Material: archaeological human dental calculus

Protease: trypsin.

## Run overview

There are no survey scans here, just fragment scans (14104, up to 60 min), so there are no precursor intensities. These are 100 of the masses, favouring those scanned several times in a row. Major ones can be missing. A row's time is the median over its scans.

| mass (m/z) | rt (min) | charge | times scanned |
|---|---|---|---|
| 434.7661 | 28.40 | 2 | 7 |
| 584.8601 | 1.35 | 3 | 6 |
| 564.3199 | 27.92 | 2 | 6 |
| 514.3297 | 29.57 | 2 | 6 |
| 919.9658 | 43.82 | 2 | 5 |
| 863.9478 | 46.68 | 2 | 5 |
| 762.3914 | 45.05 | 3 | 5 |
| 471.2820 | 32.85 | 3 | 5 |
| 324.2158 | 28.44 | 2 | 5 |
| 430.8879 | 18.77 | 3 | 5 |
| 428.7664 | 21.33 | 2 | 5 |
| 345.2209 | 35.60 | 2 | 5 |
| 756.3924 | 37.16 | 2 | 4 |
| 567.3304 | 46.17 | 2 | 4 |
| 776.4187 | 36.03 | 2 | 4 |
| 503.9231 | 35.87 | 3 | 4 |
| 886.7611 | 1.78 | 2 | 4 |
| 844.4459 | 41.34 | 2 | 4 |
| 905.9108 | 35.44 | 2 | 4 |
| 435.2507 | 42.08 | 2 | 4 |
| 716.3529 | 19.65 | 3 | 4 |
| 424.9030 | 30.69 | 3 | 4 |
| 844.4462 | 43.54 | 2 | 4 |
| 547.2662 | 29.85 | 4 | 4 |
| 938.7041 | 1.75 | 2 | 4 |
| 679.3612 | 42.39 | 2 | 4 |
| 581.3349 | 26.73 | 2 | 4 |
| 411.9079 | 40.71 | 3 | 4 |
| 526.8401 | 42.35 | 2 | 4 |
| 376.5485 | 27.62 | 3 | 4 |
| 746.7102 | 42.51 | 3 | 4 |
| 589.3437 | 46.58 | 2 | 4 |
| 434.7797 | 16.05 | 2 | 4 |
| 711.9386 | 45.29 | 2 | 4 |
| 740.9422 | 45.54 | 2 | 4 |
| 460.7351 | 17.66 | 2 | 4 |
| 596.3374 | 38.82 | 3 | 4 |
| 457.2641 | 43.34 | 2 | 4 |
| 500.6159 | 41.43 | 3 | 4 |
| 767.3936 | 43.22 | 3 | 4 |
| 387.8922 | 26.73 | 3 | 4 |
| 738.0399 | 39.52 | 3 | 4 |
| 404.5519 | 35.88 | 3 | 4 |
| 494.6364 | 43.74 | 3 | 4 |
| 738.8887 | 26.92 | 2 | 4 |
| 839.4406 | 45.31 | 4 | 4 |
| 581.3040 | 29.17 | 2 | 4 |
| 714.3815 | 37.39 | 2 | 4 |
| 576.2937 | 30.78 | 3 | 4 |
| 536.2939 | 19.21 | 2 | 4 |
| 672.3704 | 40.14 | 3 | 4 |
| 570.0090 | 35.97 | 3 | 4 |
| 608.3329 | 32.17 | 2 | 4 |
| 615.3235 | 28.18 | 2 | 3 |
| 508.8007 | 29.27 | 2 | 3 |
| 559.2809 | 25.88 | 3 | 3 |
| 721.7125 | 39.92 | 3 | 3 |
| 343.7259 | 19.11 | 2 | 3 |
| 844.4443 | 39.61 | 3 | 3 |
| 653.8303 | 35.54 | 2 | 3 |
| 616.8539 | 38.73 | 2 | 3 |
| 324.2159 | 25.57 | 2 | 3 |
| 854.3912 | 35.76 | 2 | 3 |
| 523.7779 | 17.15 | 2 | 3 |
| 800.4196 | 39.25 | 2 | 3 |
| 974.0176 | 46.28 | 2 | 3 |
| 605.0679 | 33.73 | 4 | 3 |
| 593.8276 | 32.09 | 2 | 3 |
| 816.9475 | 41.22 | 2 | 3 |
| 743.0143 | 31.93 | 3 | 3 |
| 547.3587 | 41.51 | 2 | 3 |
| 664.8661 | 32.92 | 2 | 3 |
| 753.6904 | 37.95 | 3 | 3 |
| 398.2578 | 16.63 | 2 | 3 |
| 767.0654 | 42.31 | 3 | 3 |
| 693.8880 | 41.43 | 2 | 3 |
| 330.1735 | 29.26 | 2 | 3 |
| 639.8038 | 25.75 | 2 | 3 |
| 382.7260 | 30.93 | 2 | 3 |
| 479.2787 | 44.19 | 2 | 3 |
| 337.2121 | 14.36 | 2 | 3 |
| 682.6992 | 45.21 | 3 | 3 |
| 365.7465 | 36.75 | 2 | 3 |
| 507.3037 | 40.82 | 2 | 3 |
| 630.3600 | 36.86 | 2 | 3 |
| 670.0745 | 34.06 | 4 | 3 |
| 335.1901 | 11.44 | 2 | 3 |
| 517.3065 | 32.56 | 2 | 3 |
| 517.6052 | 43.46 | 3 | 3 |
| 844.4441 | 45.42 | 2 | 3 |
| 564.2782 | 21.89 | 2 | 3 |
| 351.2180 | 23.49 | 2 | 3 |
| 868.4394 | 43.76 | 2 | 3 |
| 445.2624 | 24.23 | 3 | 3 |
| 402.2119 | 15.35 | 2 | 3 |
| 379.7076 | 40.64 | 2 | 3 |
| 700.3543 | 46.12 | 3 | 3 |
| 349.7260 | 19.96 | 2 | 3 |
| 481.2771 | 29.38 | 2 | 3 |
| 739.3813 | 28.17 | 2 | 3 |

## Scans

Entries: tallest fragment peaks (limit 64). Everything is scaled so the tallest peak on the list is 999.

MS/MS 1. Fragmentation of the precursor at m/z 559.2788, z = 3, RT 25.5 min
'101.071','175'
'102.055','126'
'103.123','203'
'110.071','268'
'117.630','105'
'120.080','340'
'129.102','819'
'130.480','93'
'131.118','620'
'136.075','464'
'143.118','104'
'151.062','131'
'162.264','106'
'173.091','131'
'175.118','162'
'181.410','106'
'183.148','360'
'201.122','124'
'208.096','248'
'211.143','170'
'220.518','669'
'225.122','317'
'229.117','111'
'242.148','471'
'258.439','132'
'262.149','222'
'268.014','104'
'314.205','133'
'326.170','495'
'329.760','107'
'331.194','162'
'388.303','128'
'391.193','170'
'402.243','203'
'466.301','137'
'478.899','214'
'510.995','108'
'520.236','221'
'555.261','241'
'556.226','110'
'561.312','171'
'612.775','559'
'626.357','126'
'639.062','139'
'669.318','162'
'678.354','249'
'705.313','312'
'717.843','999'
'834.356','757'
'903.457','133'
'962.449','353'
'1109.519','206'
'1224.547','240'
Assignment: LQPLDFKENAEQ[+0.9840]SR
Probability correct: 99%
Assignments: 101.071 = Q immonium, 102.055 = E immonium, 120.080 = F immonium, 175.118 = y1, 183.148 = internal PL-CO, 201.122 = internal LD-CO, 211.143 = internal PL, 225.122 = b2-NH3, 229.117 = internal LD, 242.148 = b2, 262.149 = y2, 326.170 = internal PLD, 391.193 = y3, 478.899 = y12^3, 520.236 = y4, 555.261 = y9^2, 612.775 = y10^2, 669.318 = y11^2, 705.313 = y6, 717.843 = y12^2, 834.356 = y7, 962.449 = y8, 1109.519 = y9, 1224.547 = y10

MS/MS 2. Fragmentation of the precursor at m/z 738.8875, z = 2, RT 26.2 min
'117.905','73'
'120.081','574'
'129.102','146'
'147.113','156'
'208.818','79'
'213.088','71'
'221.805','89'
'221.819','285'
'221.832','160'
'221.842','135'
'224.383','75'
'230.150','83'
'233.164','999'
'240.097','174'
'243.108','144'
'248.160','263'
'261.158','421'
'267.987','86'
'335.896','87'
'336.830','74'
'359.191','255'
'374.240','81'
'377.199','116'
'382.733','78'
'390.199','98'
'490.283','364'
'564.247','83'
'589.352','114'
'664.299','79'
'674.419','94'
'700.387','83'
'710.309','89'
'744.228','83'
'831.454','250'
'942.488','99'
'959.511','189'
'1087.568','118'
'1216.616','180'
Assignment: FLEQQNQVLETK
Probability correct: 99%
Assignments: 120.081 = F immonium, 129.102 = y1-H2O, 147.113 = y1, 230.150 = y2-H2O, 233.164 = a2, 243.108 = internal QN, 248.160 = y2, 261.158 = b2, 359.191 = y3-H2O, 377.199 = y3, 390.199 = b3, 490.283 = y4, 589.352 = y5, 700.387 = y6-NH3, 831.454 = y7, 942.488 = y8-NH3, 959.511 = y8, 1087.568 = y9, 1216.616 = y10

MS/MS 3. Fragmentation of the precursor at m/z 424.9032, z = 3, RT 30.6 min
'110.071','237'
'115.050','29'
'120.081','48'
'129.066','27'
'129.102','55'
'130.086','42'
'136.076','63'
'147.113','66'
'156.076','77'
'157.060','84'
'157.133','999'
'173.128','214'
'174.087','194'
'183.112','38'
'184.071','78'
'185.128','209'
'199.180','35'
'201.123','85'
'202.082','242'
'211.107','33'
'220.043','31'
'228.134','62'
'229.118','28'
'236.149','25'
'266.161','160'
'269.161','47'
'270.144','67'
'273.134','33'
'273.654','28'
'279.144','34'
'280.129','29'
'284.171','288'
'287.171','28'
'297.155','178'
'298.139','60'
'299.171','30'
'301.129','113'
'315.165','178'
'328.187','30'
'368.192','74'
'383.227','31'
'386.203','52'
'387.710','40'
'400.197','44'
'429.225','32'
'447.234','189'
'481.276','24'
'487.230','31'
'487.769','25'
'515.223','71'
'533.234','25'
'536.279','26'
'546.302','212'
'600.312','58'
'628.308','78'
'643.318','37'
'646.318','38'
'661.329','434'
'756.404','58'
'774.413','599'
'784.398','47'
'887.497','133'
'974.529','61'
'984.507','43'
Assignment: ALNSIIDVYHK
Probability correct: 99%
Assignments: 110.071 = H immonium, 129.102 = y1-H2O, 130.086 = y1-NH3, 136.076 = Y immonium, 147.113 = y1, 157.133 = a2, 173.128 = internal SI-CO, 174.087 = internal NS-CO, 183.112 = internal SI-H2O, 184.071 = internal NS-H2O, 185.128 = b2, 201.123 = internal SI, 202.082 = internal NS, 228.134 = internal LN, 229.118 = internal ID, 266.161 = y2-H2O, 273.134 = internal YH-CO, 273.654 = y4^2, 284.171 = y2, 297.155 = internal LNS-H2O, 299.171 = b3, 301.129 = internal YH, 315.165 = internal LNS, 328.187 = internal IDV, 368.192 = b4-H2O, 386.203 = b4, 387.710 = y6^2, 400.197 = internal VYH, 429.225 = y3-H2O, 447.234 = y3, 481.276 = b5-H2O, 487.769 = y8^2, 515.223 = internal DVYH, 536.279 = y9-NH3^2, 546.302 = y4, 643.318 = y5-H2O, 661.329 = y5, 756.404 = y6-H2O, 774.413 = y6, 887.497 = y7, 974.529 = y8

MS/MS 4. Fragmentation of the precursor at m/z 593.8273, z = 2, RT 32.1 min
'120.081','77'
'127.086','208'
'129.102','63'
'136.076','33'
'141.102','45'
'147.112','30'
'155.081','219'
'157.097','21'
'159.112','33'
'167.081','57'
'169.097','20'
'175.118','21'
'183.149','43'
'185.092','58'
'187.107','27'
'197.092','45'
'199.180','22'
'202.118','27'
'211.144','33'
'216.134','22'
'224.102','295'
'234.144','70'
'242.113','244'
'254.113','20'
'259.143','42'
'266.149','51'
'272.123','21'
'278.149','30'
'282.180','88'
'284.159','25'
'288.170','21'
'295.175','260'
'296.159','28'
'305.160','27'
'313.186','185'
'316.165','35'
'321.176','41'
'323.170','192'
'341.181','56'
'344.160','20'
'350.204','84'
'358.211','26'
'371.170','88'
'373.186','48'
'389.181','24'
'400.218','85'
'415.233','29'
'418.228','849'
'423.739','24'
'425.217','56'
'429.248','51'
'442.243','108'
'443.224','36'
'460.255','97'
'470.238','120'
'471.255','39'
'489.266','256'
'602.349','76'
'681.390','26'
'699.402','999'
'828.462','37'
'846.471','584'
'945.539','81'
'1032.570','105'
Assignment: GPSVFPLAPSSK
Probability correct: 99%
Assignments: 120.081 = F immonium, 127.086 = a2, 129.102 = y1-H2O, 141.102 = internal AP-CO, 147.112 = y1, 155.081 = b2, 157.097 = internal PS-CO, 159.112 = internal SV-CO, 167.081 = internal PS-H2O, 169.097 = internal AP, 183.149 = internal PL-CO, 185.092 = internal PS, 187.107 = internal SV, 211.144 = internal PL, 216.134 = y2-H2O, 224.102 = b3-H2O, 234.144 = y2, 242.113 = b3, 254.113 = internal PSS-H2O, 266.149 = internal PSV-H2O, 272.123 = internal PSS, 282.180 = internal PLA, 284.159 = internal PSV, 313.186 = a4, 321.176 = y3, 323.170 = b4-H2O, 341.181 = b4, 350.204 = y7^2, 358.211 = internal FPL, 400.218 = y4-H2O, 418.228 = y4, 423.739 = y8^2, 429.248 = internal FPLA, 470.238 = b5-H2O, 471.255 = y5-H2O, 489.266 = y5, 602.349 = y6, 681.390 = y7-H2O, 699.402 = y7, 828.462 = y8-H2O, 846.471 = y8, 945.539 = y9, 1032.570 = y10

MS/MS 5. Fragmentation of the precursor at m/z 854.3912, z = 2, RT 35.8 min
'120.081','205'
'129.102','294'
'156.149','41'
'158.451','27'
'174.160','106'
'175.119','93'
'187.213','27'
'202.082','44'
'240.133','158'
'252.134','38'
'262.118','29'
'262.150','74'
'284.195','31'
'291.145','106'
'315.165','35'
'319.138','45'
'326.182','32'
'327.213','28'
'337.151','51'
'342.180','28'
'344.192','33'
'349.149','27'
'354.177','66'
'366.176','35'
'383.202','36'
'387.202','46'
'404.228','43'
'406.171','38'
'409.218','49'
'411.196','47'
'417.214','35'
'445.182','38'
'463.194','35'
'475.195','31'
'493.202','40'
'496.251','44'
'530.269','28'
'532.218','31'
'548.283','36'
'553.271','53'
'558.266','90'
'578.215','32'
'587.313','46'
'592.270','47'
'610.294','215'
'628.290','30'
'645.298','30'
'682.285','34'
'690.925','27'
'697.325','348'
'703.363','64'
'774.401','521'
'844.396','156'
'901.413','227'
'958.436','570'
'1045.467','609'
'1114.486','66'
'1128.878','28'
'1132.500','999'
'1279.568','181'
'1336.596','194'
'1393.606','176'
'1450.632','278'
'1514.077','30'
Assignment: GSLGGGFSSGGFSGGSFSR
Probability correct: 99%
Assignments: 120.081 = F immonium, 175.119 = y1, 202.082 = internal SGG, 240.133 = b3-H2O, 262.118 = internal GGF, 262.150 = y2, 315.165 = b4, 319.138 = internal GGGF, 349.149 = internal GGFS, 354.177 = b5-H2O, 409.218 = y3, 411.196 = b6-H2O, 496.251 = y4, 553.271 = y5, 558.266 = b7-H2O, 610.294 = y6, 645.298 = b8-H2O, 697.325 = y7, 844.396 = y8, 901.413 = y9, 958.436 = y10, 1045.467 = y11, 1114.486 = y12-H2O, 1132.500 = y12, 1279.568 = y13, 1336.596 = y14, 1393.606 = y15, 1450.632 = y16

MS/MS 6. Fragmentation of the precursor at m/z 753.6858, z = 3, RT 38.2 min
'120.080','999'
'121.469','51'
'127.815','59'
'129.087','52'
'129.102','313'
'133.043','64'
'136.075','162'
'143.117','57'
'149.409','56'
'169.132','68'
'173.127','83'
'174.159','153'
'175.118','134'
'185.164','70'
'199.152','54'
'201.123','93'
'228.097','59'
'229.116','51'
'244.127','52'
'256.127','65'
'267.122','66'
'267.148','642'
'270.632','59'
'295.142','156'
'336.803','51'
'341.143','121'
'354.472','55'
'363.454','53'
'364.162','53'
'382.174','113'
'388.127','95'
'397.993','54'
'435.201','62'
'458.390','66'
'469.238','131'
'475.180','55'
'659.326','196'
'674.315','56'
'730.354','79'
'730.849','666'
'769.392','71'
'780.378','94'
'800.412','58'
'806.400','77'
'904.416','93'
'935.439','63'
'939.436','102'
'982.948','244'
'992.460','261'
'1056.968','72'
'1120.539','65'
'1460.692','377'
Assignment: FFSASC[+57.0215]VPGADKGQ[+0.9840]FPNLC[+57.0215]R
Probability correct: 99%
Assignments: 120.080 = F immonium, 133.043 = C(cam) immonium, 175.118 = y1, 244.127 = internal DK, 267.148 = a2, 295.142 = b2, 341.143 = internal PGAD, 364.162 = b3-H2O, 382.174 = b3, 435.201 = b4-H2O, 469.238 = internal PGADK, 659.326 = y5, 730.849 = y13^2, 780.378 = y14^2, 806.400 = y6, 935.439 = y7, 939.436 = y17^2, 982.948 = y18^2, 992.460 = y8, 1120.539 = y9, 1460.692 = y13

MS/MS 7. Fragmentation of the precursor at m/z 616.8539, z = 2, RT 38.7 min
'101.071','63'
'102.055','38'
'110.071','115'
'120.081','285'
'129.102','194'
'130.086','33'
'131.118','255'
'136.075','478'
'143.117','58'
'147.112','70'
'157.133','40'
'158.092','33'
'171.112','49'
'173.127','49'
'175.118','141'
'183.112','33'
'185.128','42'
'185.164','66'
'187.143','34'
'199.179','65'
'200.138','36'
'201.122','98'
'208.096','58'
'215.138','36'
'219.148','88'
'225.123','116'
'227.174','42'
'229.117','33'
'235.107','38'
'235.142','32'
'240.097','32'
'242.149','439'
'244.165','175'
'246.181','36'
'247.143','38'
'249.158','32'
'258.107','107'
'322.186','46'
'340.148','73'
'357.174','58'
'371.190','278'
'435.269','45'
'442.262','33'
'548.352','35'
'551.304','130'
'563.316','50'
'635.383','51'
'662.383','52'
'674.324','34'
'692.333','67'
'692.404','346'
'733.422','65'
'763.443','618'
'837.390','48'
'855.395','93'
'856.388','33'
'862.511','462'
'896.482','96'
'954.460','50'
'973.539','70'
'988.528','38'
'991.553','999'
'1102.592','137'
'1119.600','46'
Assignment: IQEVAGSLIFR
Probability correct: 99%
Assignments: 101.071 = Q immonium, 102.055 = E immonium, 120.081 = F immonium, 143.117 = internal VA-CO, 158.092 = y1-NH3, 171.112 = internal VA, 173.127 = internal SL-CO, 175.118 = y1, 183.112 = internal SL-H2O, 199.179 = internal LI-CO, 201.122 = internal SL, 225.123 = b2-NH3, 227.174 = internal LI, 229.117 = internal EV, 240.097 = internal QE-H2O, 242.149 = b2, 258.107 = internal QE, 322.186 = y2, 357.174 = internal QEV, 371.190 = b3, 435.269 = y3, 548.352 = y4, 551.304 = y10-H2O^2, 635.383 = y5, 692.404 = y6, 763.443 = y7, 862.511 = y8, 973.539 = y9-H2O, 991.553 = y9, 1102.592 = y10-NH3, 1119.600 = y10

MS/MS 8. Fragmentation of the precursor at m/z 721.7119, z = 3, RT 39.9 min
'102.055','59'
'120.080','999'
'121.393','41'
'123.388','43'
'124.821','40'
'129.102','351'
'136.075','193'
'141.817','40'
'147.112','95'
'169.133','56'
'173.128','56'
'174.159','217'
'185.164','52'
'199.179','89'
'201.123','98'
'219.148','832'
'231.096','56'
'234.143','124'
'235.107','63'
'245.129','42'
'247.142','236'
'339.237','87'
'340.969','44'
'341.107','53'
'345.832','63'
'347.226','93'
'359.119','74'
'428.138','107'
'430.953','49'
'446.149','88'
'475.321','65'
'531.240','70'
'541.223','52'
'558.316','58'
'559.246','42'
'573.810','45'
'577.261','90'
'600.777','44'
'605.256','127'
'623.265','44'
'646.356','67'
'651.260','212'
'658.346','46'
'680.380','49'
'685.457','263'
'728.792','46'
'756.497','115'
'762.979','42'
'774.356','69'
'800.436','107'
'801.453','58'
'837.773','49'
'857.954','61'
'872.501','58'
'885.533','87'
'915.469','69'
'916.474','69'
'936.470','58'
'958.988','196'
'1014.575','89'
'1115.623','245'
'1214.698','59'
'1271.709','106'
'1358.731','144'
Assignment: VFSN[+0.9840]GADLSGVTEEAPLKLSK
Probability correct: 98%
Assignments: 102.055 = E immonium, 120.080 = F immonium, 129.102 = y1-H2O, 147.112 = y1, 173.128 = internal LS-CO, 201.123 = internal LS, 219.148 = a2, 231.096 = internal TE, 234.143 = y2, 235.107 = internal FS, 247.142 = b2, 339.237 = internal PLK, 347.226 = y3, 359.119 = internal N[+0.9840]GAD, 475.321 = y4, 558.316 = y10^2, 559.246 = b6-H2O, 577.261 = b6, 685.457 = y6, 756.497 = y7, 857.954 = y17^2, 885.533 = y8, 915.469 = y18^2, 958.988 = y19^2, 1014.575 = y9, 1115.623 = y10, 1214.698 = y11, 1271.709 = y12, 1358.731 = y13

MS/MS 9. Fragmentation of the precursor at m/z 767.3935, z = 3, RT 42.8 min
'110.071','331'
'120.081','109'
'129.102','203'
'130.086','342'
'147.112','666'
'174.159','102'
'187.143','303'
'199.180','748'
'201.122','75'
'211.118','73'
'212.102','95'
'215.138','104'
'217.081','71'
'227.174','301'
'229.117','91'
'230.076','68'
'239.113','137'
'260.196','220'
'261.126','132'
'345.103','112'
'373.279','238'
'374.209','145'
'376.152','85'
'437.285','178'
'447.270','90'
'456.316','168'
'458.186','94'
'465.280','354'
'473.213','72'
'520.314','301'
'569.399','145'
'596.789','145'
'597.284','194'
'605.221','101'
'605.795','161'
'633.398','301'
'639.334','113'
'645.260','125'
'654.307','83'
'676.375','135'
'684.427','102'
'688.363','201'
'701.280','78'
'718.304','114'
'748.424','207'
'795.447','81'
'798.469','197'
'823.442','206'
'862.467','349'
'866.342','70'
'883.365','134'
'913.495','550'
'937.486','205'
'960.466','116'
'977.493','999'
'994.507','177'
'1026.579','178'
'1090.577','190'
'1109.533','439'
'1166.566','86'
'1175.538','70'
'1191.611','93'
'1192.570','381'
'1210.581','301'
Assignment: IITHPNFNGN[+0.9840]TLDNDIM[+15.9949]LIK
Probability correct: 95%
Assignments: 110.071 = H immonium, 120.081 = F immonium, 129.102 = y1-H2O, 130.086 = y1-NH3, 147.112 = y1, 187.143 = y3^2, 199.180 = a2, 201.122 = internal LD-CO, 211.118 = internal TH-CO, 212.102 = internal PN, 215.138 = internal IT, 217.081 = internal N[+0.9840]T, 227.174 = b2, 229.117 = internal LD, 230.076 = internal DN, 239.113 = internal TH, 260.196 = y2, 261.126 = internal IM[+15.9949], 345.103 = internal DND, 373.279 = y3, 374.209 = internal IM[+15.9949]L, 376.152 = internal DIM[+15.9949], 437.285 = a4, 447.270 = b4-H2O, 456.316 = y4-CH4SO, 458.186 = internal LDND, 465.280 = b4, 473.213 = internal PNFN, 520.314 = y4, 569.399 = y5-CH4SO, 596.789 = b11-H2O^2, 597.284 = b11-NH3^2, 605.795 = b11^2, 633.398 = y5, 645.260 = internal PNFNGN[+0.9840], 676.375 = b6, 684.427 = y6-CH4SO, 748.424 = y6, 795.447 = a7, 798.469 = y7-CH4SO, 823.442 = b7, 862.467 = y7, 913.495 = y8-CH4SO, 937.486 = b8, 960.466 = y8-NH3, 977.493 = y8, 994.507 = b9, 1026.579 = y9-CH4SO, 1090.577 = y9, 1109.533 = b10, 1192.570 = b11-H2O, 1210.581 = b11

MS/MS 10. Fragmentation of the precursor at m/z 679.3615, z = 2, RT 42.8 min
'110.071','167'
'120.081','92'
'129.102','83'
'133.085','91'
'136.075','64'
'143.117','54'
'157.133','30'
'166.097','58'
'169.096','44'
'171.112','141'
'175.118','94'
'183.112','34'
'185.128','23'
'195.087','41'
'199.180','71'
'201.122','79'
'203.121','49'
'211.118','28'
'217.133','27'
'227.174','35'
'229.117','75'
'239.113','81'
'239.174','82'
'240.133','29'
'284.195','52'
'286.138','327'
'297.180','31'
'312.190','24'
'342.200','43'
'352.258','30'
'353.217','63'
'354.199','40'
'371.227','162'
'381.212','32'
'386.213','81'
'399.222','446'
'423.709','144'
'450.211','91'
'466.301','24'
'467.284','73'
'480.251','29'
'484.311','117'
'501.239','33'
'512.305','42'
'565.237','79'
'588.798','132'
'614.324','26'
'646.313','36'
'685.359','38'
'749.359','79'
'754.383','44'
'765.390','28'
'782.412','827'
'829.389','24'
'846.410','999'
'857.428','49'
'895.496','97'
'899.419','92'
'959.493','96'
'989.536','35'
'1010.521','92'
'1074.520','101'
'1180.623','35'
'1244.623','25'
Assignment: IGLDLPALN[+0.9840]M[+15.9949]QR
Probability correct: 95%
Assignments: 143.117 = a2, 171.112 = b2, 175.118 = y1, 284.195 = b3, 286.138 = internal GLD, 342.200 = internal LDL, 371.227 = a4, 381.212 = b4-H2O, 386.213 = y3-CH4SO, 399.222 = b4, 423.709 = y7^2, 450.211 = y3, 480.251 = y8^2, 484.311 = a5, 501.239 = y4-CH4SO, 512.305 = b5, 565.237 = y4, 614.324 = y5-CH4SO, 685.359 = y6-CH4SO, 749.359 = y6, 782.412 = y7-CH4SO, 829.389 = y7-NH3, 846.410 = y7, 895.496 = y8-CH4SO, 959.493 = y8, 1010.521 = y9-CH4SO, 1074.520 = y9, 1180.623 = y11-CH4SO, 1244.623 = y11

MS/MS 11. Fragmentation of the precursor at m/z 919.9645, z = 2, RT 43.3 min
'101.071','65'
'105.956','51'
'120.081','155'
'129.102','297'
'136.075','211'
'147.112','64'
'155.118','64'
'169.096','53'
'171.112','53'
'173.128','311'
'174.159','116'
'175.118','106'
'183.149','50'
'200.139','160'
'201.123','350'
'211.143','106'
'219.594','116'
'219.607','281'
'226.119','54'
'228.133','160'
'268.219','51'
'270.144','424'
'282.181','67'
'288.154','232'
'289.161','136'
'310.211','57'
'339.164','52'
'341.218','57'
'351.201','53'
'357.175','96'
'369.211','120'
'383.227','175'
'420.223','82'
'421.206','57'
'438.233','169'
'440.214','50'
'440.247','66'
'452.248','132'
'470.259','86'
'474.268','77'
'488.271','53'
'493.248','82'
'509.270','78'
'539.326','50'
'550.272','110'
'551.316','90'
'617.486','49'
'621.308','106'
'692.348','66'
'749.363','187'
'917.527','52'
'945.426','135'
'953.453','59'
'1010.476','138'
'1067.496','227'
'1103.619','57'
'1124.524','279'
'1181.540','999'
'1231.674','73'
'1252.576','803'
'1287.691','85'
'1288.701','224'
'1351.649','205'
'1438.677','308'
Assignment: SISISVAGGGGGFGAAGGFGGR
Probability correct: 99%
Assignments: 120.081 = F immonium, 171.112 = internal VA, 173.128 = a2, 175.118 = y1, 201.123 = b2, 228.133 = internal VAG, 270.144 = b3-H2O, 288.154 = b3, 289.161 = y3, 383.227 = b4-H2O, 470.259 = b5-H2O, 488.271 = b5, 493.248 = y5, 550.272 = y6, 621.308 = y7, 692.348 = y8, 749.363 = y9, 953.453 = y11, 1010.476 = y12, 1067.496 = y13, 1124.524 = y14, 1181.540 = y15, 1252.576 = y16, 1351.649 = y17, 1438.677 = y18

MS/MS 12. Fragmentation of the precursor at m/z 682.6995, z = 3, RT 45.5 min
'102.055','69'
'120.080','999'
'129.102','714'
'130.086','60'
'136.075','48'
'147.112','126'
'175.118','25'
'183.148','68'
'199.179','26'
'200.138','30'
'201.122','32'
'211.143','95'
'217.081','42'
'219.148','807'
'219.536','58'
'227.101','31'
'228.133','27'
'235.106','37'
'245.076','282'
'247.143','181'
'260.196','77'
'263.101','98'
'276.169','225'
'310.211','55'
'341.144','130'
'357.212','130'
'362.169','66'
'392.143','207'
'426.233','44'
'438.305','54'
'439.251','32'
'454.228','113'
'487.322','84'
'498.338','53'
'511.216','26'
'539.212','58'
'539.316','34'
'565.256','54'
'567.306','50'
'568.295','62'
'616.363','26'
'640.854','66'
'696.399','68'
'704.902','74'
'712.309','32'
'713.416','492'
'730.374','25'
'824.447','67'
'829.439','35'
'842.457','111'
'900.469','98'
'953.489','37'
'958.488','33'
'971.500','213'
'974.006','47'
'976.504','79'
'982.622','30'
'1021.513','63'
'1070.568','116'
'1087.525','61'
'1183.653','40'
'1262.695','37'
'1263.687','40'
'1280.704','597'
Assignment: VFDEFKPLVEEPQ[+0.9840]NLIK
Probability correct: 95%
Assignments: 102.055 = E immonium, 120.080 = F immonium, 129.102 = y1-H2O, 130.086 = y1-NH3, 147.112 = y1, 183.148 = internal PL-CO, 200.138 = internal NL-CO, 211.143 = internal PL, 217.081 = internal DE-CO, 219.148 = a2, 227.101 = internal EP, 228.133 = internal NL, 235.106 = internal FD-CO, 245.076 = internal DE, 247.143 = b2, 260.196 = y2, 263.101 = internal FD, 276.169 = internal FK, 310.211 = internal PLV, 341.144 = internal PQ[+0.9840]N, 357.212 = y6^2, 362.169 = b3, 392.143 = internal FDE, 438.305 = internal KPLV, 439.251 = internal PLVE, 454.228 = internal PQ[+0.9840]NL, 487.322 = y4, 539.212 = internal FDEF, 568.295 = internal PLVEE, 616.363 = y5, 640.854 = y11^2, 704.902 = y12^2, 713.416 = y6, 824.447 = y7-H2O, 842.457 = y7, 900.469 = y15^2, 953.489 = y8-H2O, 971.500 = y8, 974.006 = y16^2, 976.504 = b8, 1070.568 = y9, 1183.653 = y10, 1262.695 = y11-H2O, 1263.687 = y11-NH3, 1280.704 = y11

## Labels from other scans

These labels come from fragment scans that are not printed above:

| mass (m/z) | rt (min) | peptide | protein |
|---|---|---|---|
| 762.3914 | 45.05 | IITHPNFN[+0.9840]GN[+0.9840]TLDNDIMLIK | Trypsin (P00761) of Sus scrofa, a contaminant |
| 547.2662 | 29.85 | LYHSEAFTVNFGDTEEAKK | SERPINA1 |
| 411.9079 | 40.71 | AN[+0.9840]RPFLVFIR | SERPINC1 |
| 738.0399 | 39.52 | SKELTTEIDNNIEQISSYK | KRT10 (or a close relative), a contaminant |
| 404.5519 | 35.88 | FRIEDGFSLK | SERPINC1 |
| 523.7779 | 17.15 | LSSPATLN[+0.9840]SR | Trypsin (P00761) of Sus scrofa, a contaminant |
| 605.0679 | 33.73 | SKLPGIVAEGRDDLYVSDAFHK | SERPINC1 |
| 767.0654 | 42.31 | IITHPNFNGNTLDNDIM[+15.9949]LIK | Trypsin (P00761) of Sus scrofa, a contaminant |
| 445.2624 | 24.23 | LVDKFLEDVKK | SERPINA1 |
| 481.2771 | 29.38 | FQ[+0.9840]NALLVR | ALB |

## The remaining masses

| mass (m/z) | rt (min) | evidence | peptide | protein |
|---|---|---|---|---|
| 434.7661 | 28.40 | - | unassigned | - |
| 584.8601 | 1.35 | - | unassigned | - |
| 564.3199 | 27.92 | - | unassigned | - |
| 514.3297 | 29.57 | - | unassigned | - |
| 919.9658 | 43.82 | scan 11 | SISISVAGGGGGFGAAGGFGGR | KRT2 (or a close relative), a contaminant |
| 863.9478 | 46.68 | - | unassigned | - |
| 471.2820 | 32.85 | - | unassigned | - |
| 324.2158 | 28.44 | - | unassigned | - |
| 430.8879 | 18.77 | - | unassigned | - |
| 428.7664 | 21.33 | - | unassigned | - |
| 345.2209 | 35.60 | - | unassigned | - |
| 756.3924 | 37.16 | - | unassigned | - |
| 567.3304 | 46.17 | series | probably an ethoxylated polymer, in a series 44.026 Da apart in neutral mass | - |
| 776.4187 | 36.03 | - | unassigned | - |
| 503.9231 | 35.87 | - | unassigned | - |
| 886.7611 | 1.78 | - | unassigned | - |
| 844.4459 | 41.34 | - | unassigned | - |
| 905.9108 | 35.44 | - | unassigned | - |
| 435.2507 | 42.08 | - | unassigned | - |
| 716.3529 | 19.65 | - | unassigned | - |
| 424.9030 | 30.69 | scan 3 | ALNSIIDVYHK | S100A8 |
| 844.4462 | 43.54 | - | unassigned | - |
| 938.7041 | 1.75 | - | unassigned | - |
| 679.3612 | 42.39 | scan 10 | IGLDLPALN[+0.9840]M[+15.9949]QR | MPO |
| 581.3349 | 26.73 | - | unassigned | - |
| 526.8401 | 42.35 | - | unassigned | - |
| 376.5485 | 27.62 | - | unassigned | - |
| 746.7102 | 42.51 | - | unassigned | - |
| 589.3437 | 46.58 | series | probably an ethoxylated polymer, in a series 44.026 Da apart in neutral mass | - |
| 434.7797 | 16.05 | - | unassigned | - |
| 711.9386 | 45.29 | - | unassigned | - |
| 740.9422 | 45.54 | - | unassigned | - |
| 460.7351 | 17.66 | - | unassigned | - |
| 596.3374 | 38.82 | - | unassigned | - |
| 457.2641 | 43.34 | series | probably an ethoxylated polymer, in a series 44.026 Da apart in neutral mass | - |
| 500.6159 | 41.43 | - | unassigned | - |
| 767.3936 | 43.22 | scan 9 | IITHPNFNGN[+0.9840]TLDNDIM[+15.9949]LIK | Trypsin (P00761) of Sus scrofa, a contaminant |
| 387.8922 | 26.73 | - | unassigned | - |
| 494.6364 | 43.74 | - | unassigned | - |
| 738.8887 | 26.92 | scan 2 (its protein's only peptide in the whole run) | FLEQQNQVLETK | KRT73 (or a close relative), a contaminant (rests on one peptide) |
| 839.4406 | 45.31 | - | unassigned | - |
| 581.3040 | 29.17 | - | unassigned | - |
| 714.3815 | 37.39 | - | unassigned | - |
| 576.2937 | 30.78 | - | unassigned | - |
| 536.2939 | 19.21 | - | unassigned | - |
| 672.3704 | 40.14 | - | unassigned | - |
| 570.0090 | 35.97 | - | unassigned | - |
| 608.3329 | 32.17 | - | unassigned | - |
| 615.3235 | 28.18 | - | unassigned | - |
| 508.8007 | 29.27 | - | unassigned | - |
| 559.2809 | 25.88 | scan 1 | LQPLDFKENAEQ[+0.9840]SR | SERPINC1 |
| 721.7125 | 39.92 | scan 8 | VFSN[+0.9840]GADLSGVTEEAPLKLSK | SERPINA1 |
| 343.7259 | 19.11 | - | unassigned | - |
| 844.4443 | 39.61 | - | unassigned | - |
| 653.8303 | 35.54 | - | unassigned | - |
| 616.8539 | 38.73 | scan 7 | IQEVAGSLIFR | RETN |
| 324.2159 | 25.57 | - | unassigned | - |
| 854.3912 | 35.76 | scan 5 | GSLGGGFSSGGFSGGSFSR | KRT10 (or a close relative), a contaminant |
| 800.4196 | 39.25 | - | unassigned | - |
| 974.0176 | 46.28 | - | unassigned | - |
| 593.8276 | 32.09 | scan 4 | GPSVFPLAPSSK | Immunoglobulin gamma-1 heavy chain (P0DOX5) (or a close relative) |
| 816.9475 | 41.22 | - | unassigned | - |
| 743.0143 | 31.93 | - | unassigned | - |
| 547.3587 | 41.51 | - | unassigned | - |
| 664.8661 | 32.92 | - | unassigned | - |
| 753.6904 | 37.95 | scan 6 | FFSASC[+57.0215]VPGADKGQ[+0.9840]FPNLC[+57.0215]R | LTF |
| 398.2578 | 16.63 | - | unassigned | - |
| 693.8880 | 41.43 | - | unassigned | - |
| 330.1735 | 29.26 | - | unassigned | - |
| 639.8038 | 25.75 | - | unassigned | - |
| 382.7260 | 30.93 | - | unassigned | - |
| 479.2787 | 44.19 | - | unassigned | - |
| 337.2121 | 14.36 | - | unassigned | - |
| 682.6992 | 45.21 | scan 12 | VFDEFKPLVEEPQ[+0.9840]NLIK | ALB |
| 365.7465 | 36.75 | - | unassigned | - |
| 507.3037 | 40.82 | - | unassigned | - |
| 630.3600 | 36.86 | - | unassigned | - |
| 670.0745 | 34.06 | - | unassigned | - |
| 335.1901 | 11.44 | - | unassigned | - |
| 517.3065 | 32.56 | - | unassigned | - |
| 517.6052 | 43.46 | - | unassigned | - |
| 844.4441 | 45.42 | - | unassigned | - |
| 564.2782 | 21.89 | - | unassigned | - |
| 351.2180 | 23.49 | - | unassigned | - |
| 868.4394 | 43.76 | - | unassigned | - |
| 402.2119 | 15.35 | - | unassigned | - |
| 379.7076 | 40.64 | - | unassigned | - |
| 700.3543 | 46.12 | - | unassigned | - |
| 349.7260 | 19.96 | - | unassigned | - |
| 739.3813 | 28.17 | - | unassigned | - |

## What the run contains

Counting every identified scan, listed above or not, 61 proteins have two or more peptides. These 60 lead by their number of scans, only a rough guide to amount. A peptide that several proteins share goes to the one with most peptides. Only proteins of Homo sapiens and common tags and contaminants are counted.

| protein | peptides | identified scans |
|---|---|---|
| Trypsin (P00761, Sus scrofa), a common contaminant | 19 | 73 |
| Albumin (ALB, P02768) | 32 | 72 |
| Myeloperoxidase (MPO, P05164) | 21 | 59 |
| Alpha-1-antitrypsin (SERPINA1, P01009) | 24 | 55 |
| Keratin, type II cytoskeletal 1 (KRT1, P04264), a common contaminant | 26 | 53 |
| Antithrombin-III (SERPINC1, P01008) | 12 | 38 |
| Protein S100-A9 (S100A9, P06702) | 12 | 33 |
| Complement C3 (C3, P01024) | 21 | 30 |
| Keratin, type I cytoskeletal 10 (KRT10, P13645), a common contaminant | 22 | 28 |
| Protein S100-A8 (S100A8, P05109) | 10 | 27 |
| Keratin, type I cytoskeletal 9 (KRT9, P35527), a common contaminant | 16 | 23 |
| Keratin, type II cytoskeletal 2 epidermal (KRT2, P35908), a common contaminant | 15 | 22 |
| Alpha-amylase 1A (AMY1A, P0DUB6) | 10 | 21 |
| Cathepsin G (CTSG, P08311) | 5 | 12 |
| Leukocyte elastase inhibitor (SERPINB1, P30740) | 6 | 11 |
| Lactotransferrin (LTF, P02788) | 8 | 10 |
| Myeloblastin (PRTN3, P24158) | 4 | 10 |
| Peptidoglycan recognition protein 1 (PGLYRP1, O75594) | 2 | 10 |
| Azurocidin (AZU1, P20160) | 7 | 8 |
| Lysozyme C (LYZ, P61626) | 4 | 8 |
| Immunoglobulin kappa constant (IGKC, P01834) (or a close relative) | 2 | 8 |
| Serpin B10 (SERPINB10, P48595) | 5 | 7 |
| Resistin (RETN, Q9HD89) | 2 | 7 |
| Alpha-1-antichymotrypsin (SERPINA3, P01011) | 5 | 6 |
| Gamma-glutamyl hydrolase (GGH, Q92820) | 5 | 6 |
| Immunoglobulin gamma-1 heavy chain (P0DOX5) (or a close relative) | 4 | 6 |
| Neutrophil defensin 3 (DEFA3, P59666) (or a close relative) | 4 | 6 |
| Neutrophil elastase (ELANE, P08246) | 2 | 6 |
| Bactericidal permeability-increasing protein (BPI, P17213) | 5 | 5 |
| Alpha-2-macroglobulin (A2M, P01023) | 4 | 5 |
| Keratin, type II cytoskeletal 5 (KRT5, P13647), a common contaminant | 4 | 4 |
| Keratin, type I cytoskeletal 14 (KRT14, P02533), a common contaminant | 4 | 4 |
| Transthyretin (TTR, P02766) | 4 | 4 |
| Actin, cytoplasmic 2 (ACTG1, P63261) (or a close relative) | 3 | 4 |
| Keratin, type I cytoskeletal 16 (KRT16, P08779), a common contaminant | 3 | 4 |
| Eosinophil cationic protein (RNASE3, P12724) | 3 | 4 |
| Serine protease 1 (PRSS1, P00760, Bos taurus), a common contaminant | 3 | 4 |
| Haptoglobin (HP, P00738) | 3 | 3 |
| Serpin B3 (SERPINB3, P29508) | 3 | 3 |
| Keratin, type II cytoskeletal 6A (KRT6A, P02538) (or a close relative), a common contaminant | 3 | 3 |
| Moesin (MSN, P26038) (or a close relative) | 3 | 3 |
| Ceruloplasmin (CP, P00450) | 3 | 3 |
| Prolactin-inducible protein (PIP, P12273) | 2 | 3 |
| Neutrophil gelatinase-associated lipocalin (LCN2, P80188) | 2 | 3 |
| Transketolase (TKT, P29401) | 2 | 3 |
| Plasma protease C1 inhibitor (SERPING1, P05155) | 2 | 3 |
| Matrix metalloproteinase-9 (MMP9, P14780) | 2 | 3 |
| Desmoglein-1 (DSG1, Q02413), a common contaminant | 2 | 3 |
| Collagen alpha-2(I) chain (COL1A2, P08123) | 2 | 3 |
| Alpha-S1-casein (CSN1S1, P02662, Bos taurus), a common contaminant | 2 | 3 |
| ATP synthase F(1) complex subunit beta, mitochondrial (ATP5F1B, P06576) | 2 | 2 |
| Hemoglobin subunit delta (HBD, P02042) (or a close relative) | 2 | 2 |
| Immunoglobulin heavy constant mu (IGHM, P01871) (or a close relative) | 2 | 2 |
| Heat shock 70 kDa protein 1-like (HSPA1L, P34931) (or a close relative) | 2 | 2 |
| Immunoglobulin alpha-2 heavy chain (P0DOX2) (or a close relative) | 2 | 2 |
| Serum amyloid P-component (APCS, P02743) | 2 | 2 |
| Immunoglobulin heavy constant gamma 2 (IGHG2, P01859) (or a close relative) | 2 | 2 |
| Purine nucleoside phosphorylase (PNP, P00491) | 2 | 2 |
| Proteasome subunit alpha type-6 (PSMA6, P60900) | 2 | 2 |
| Alpha-1-acid glycoprotein 1 (ORM1, P02763) | 2 | 2 |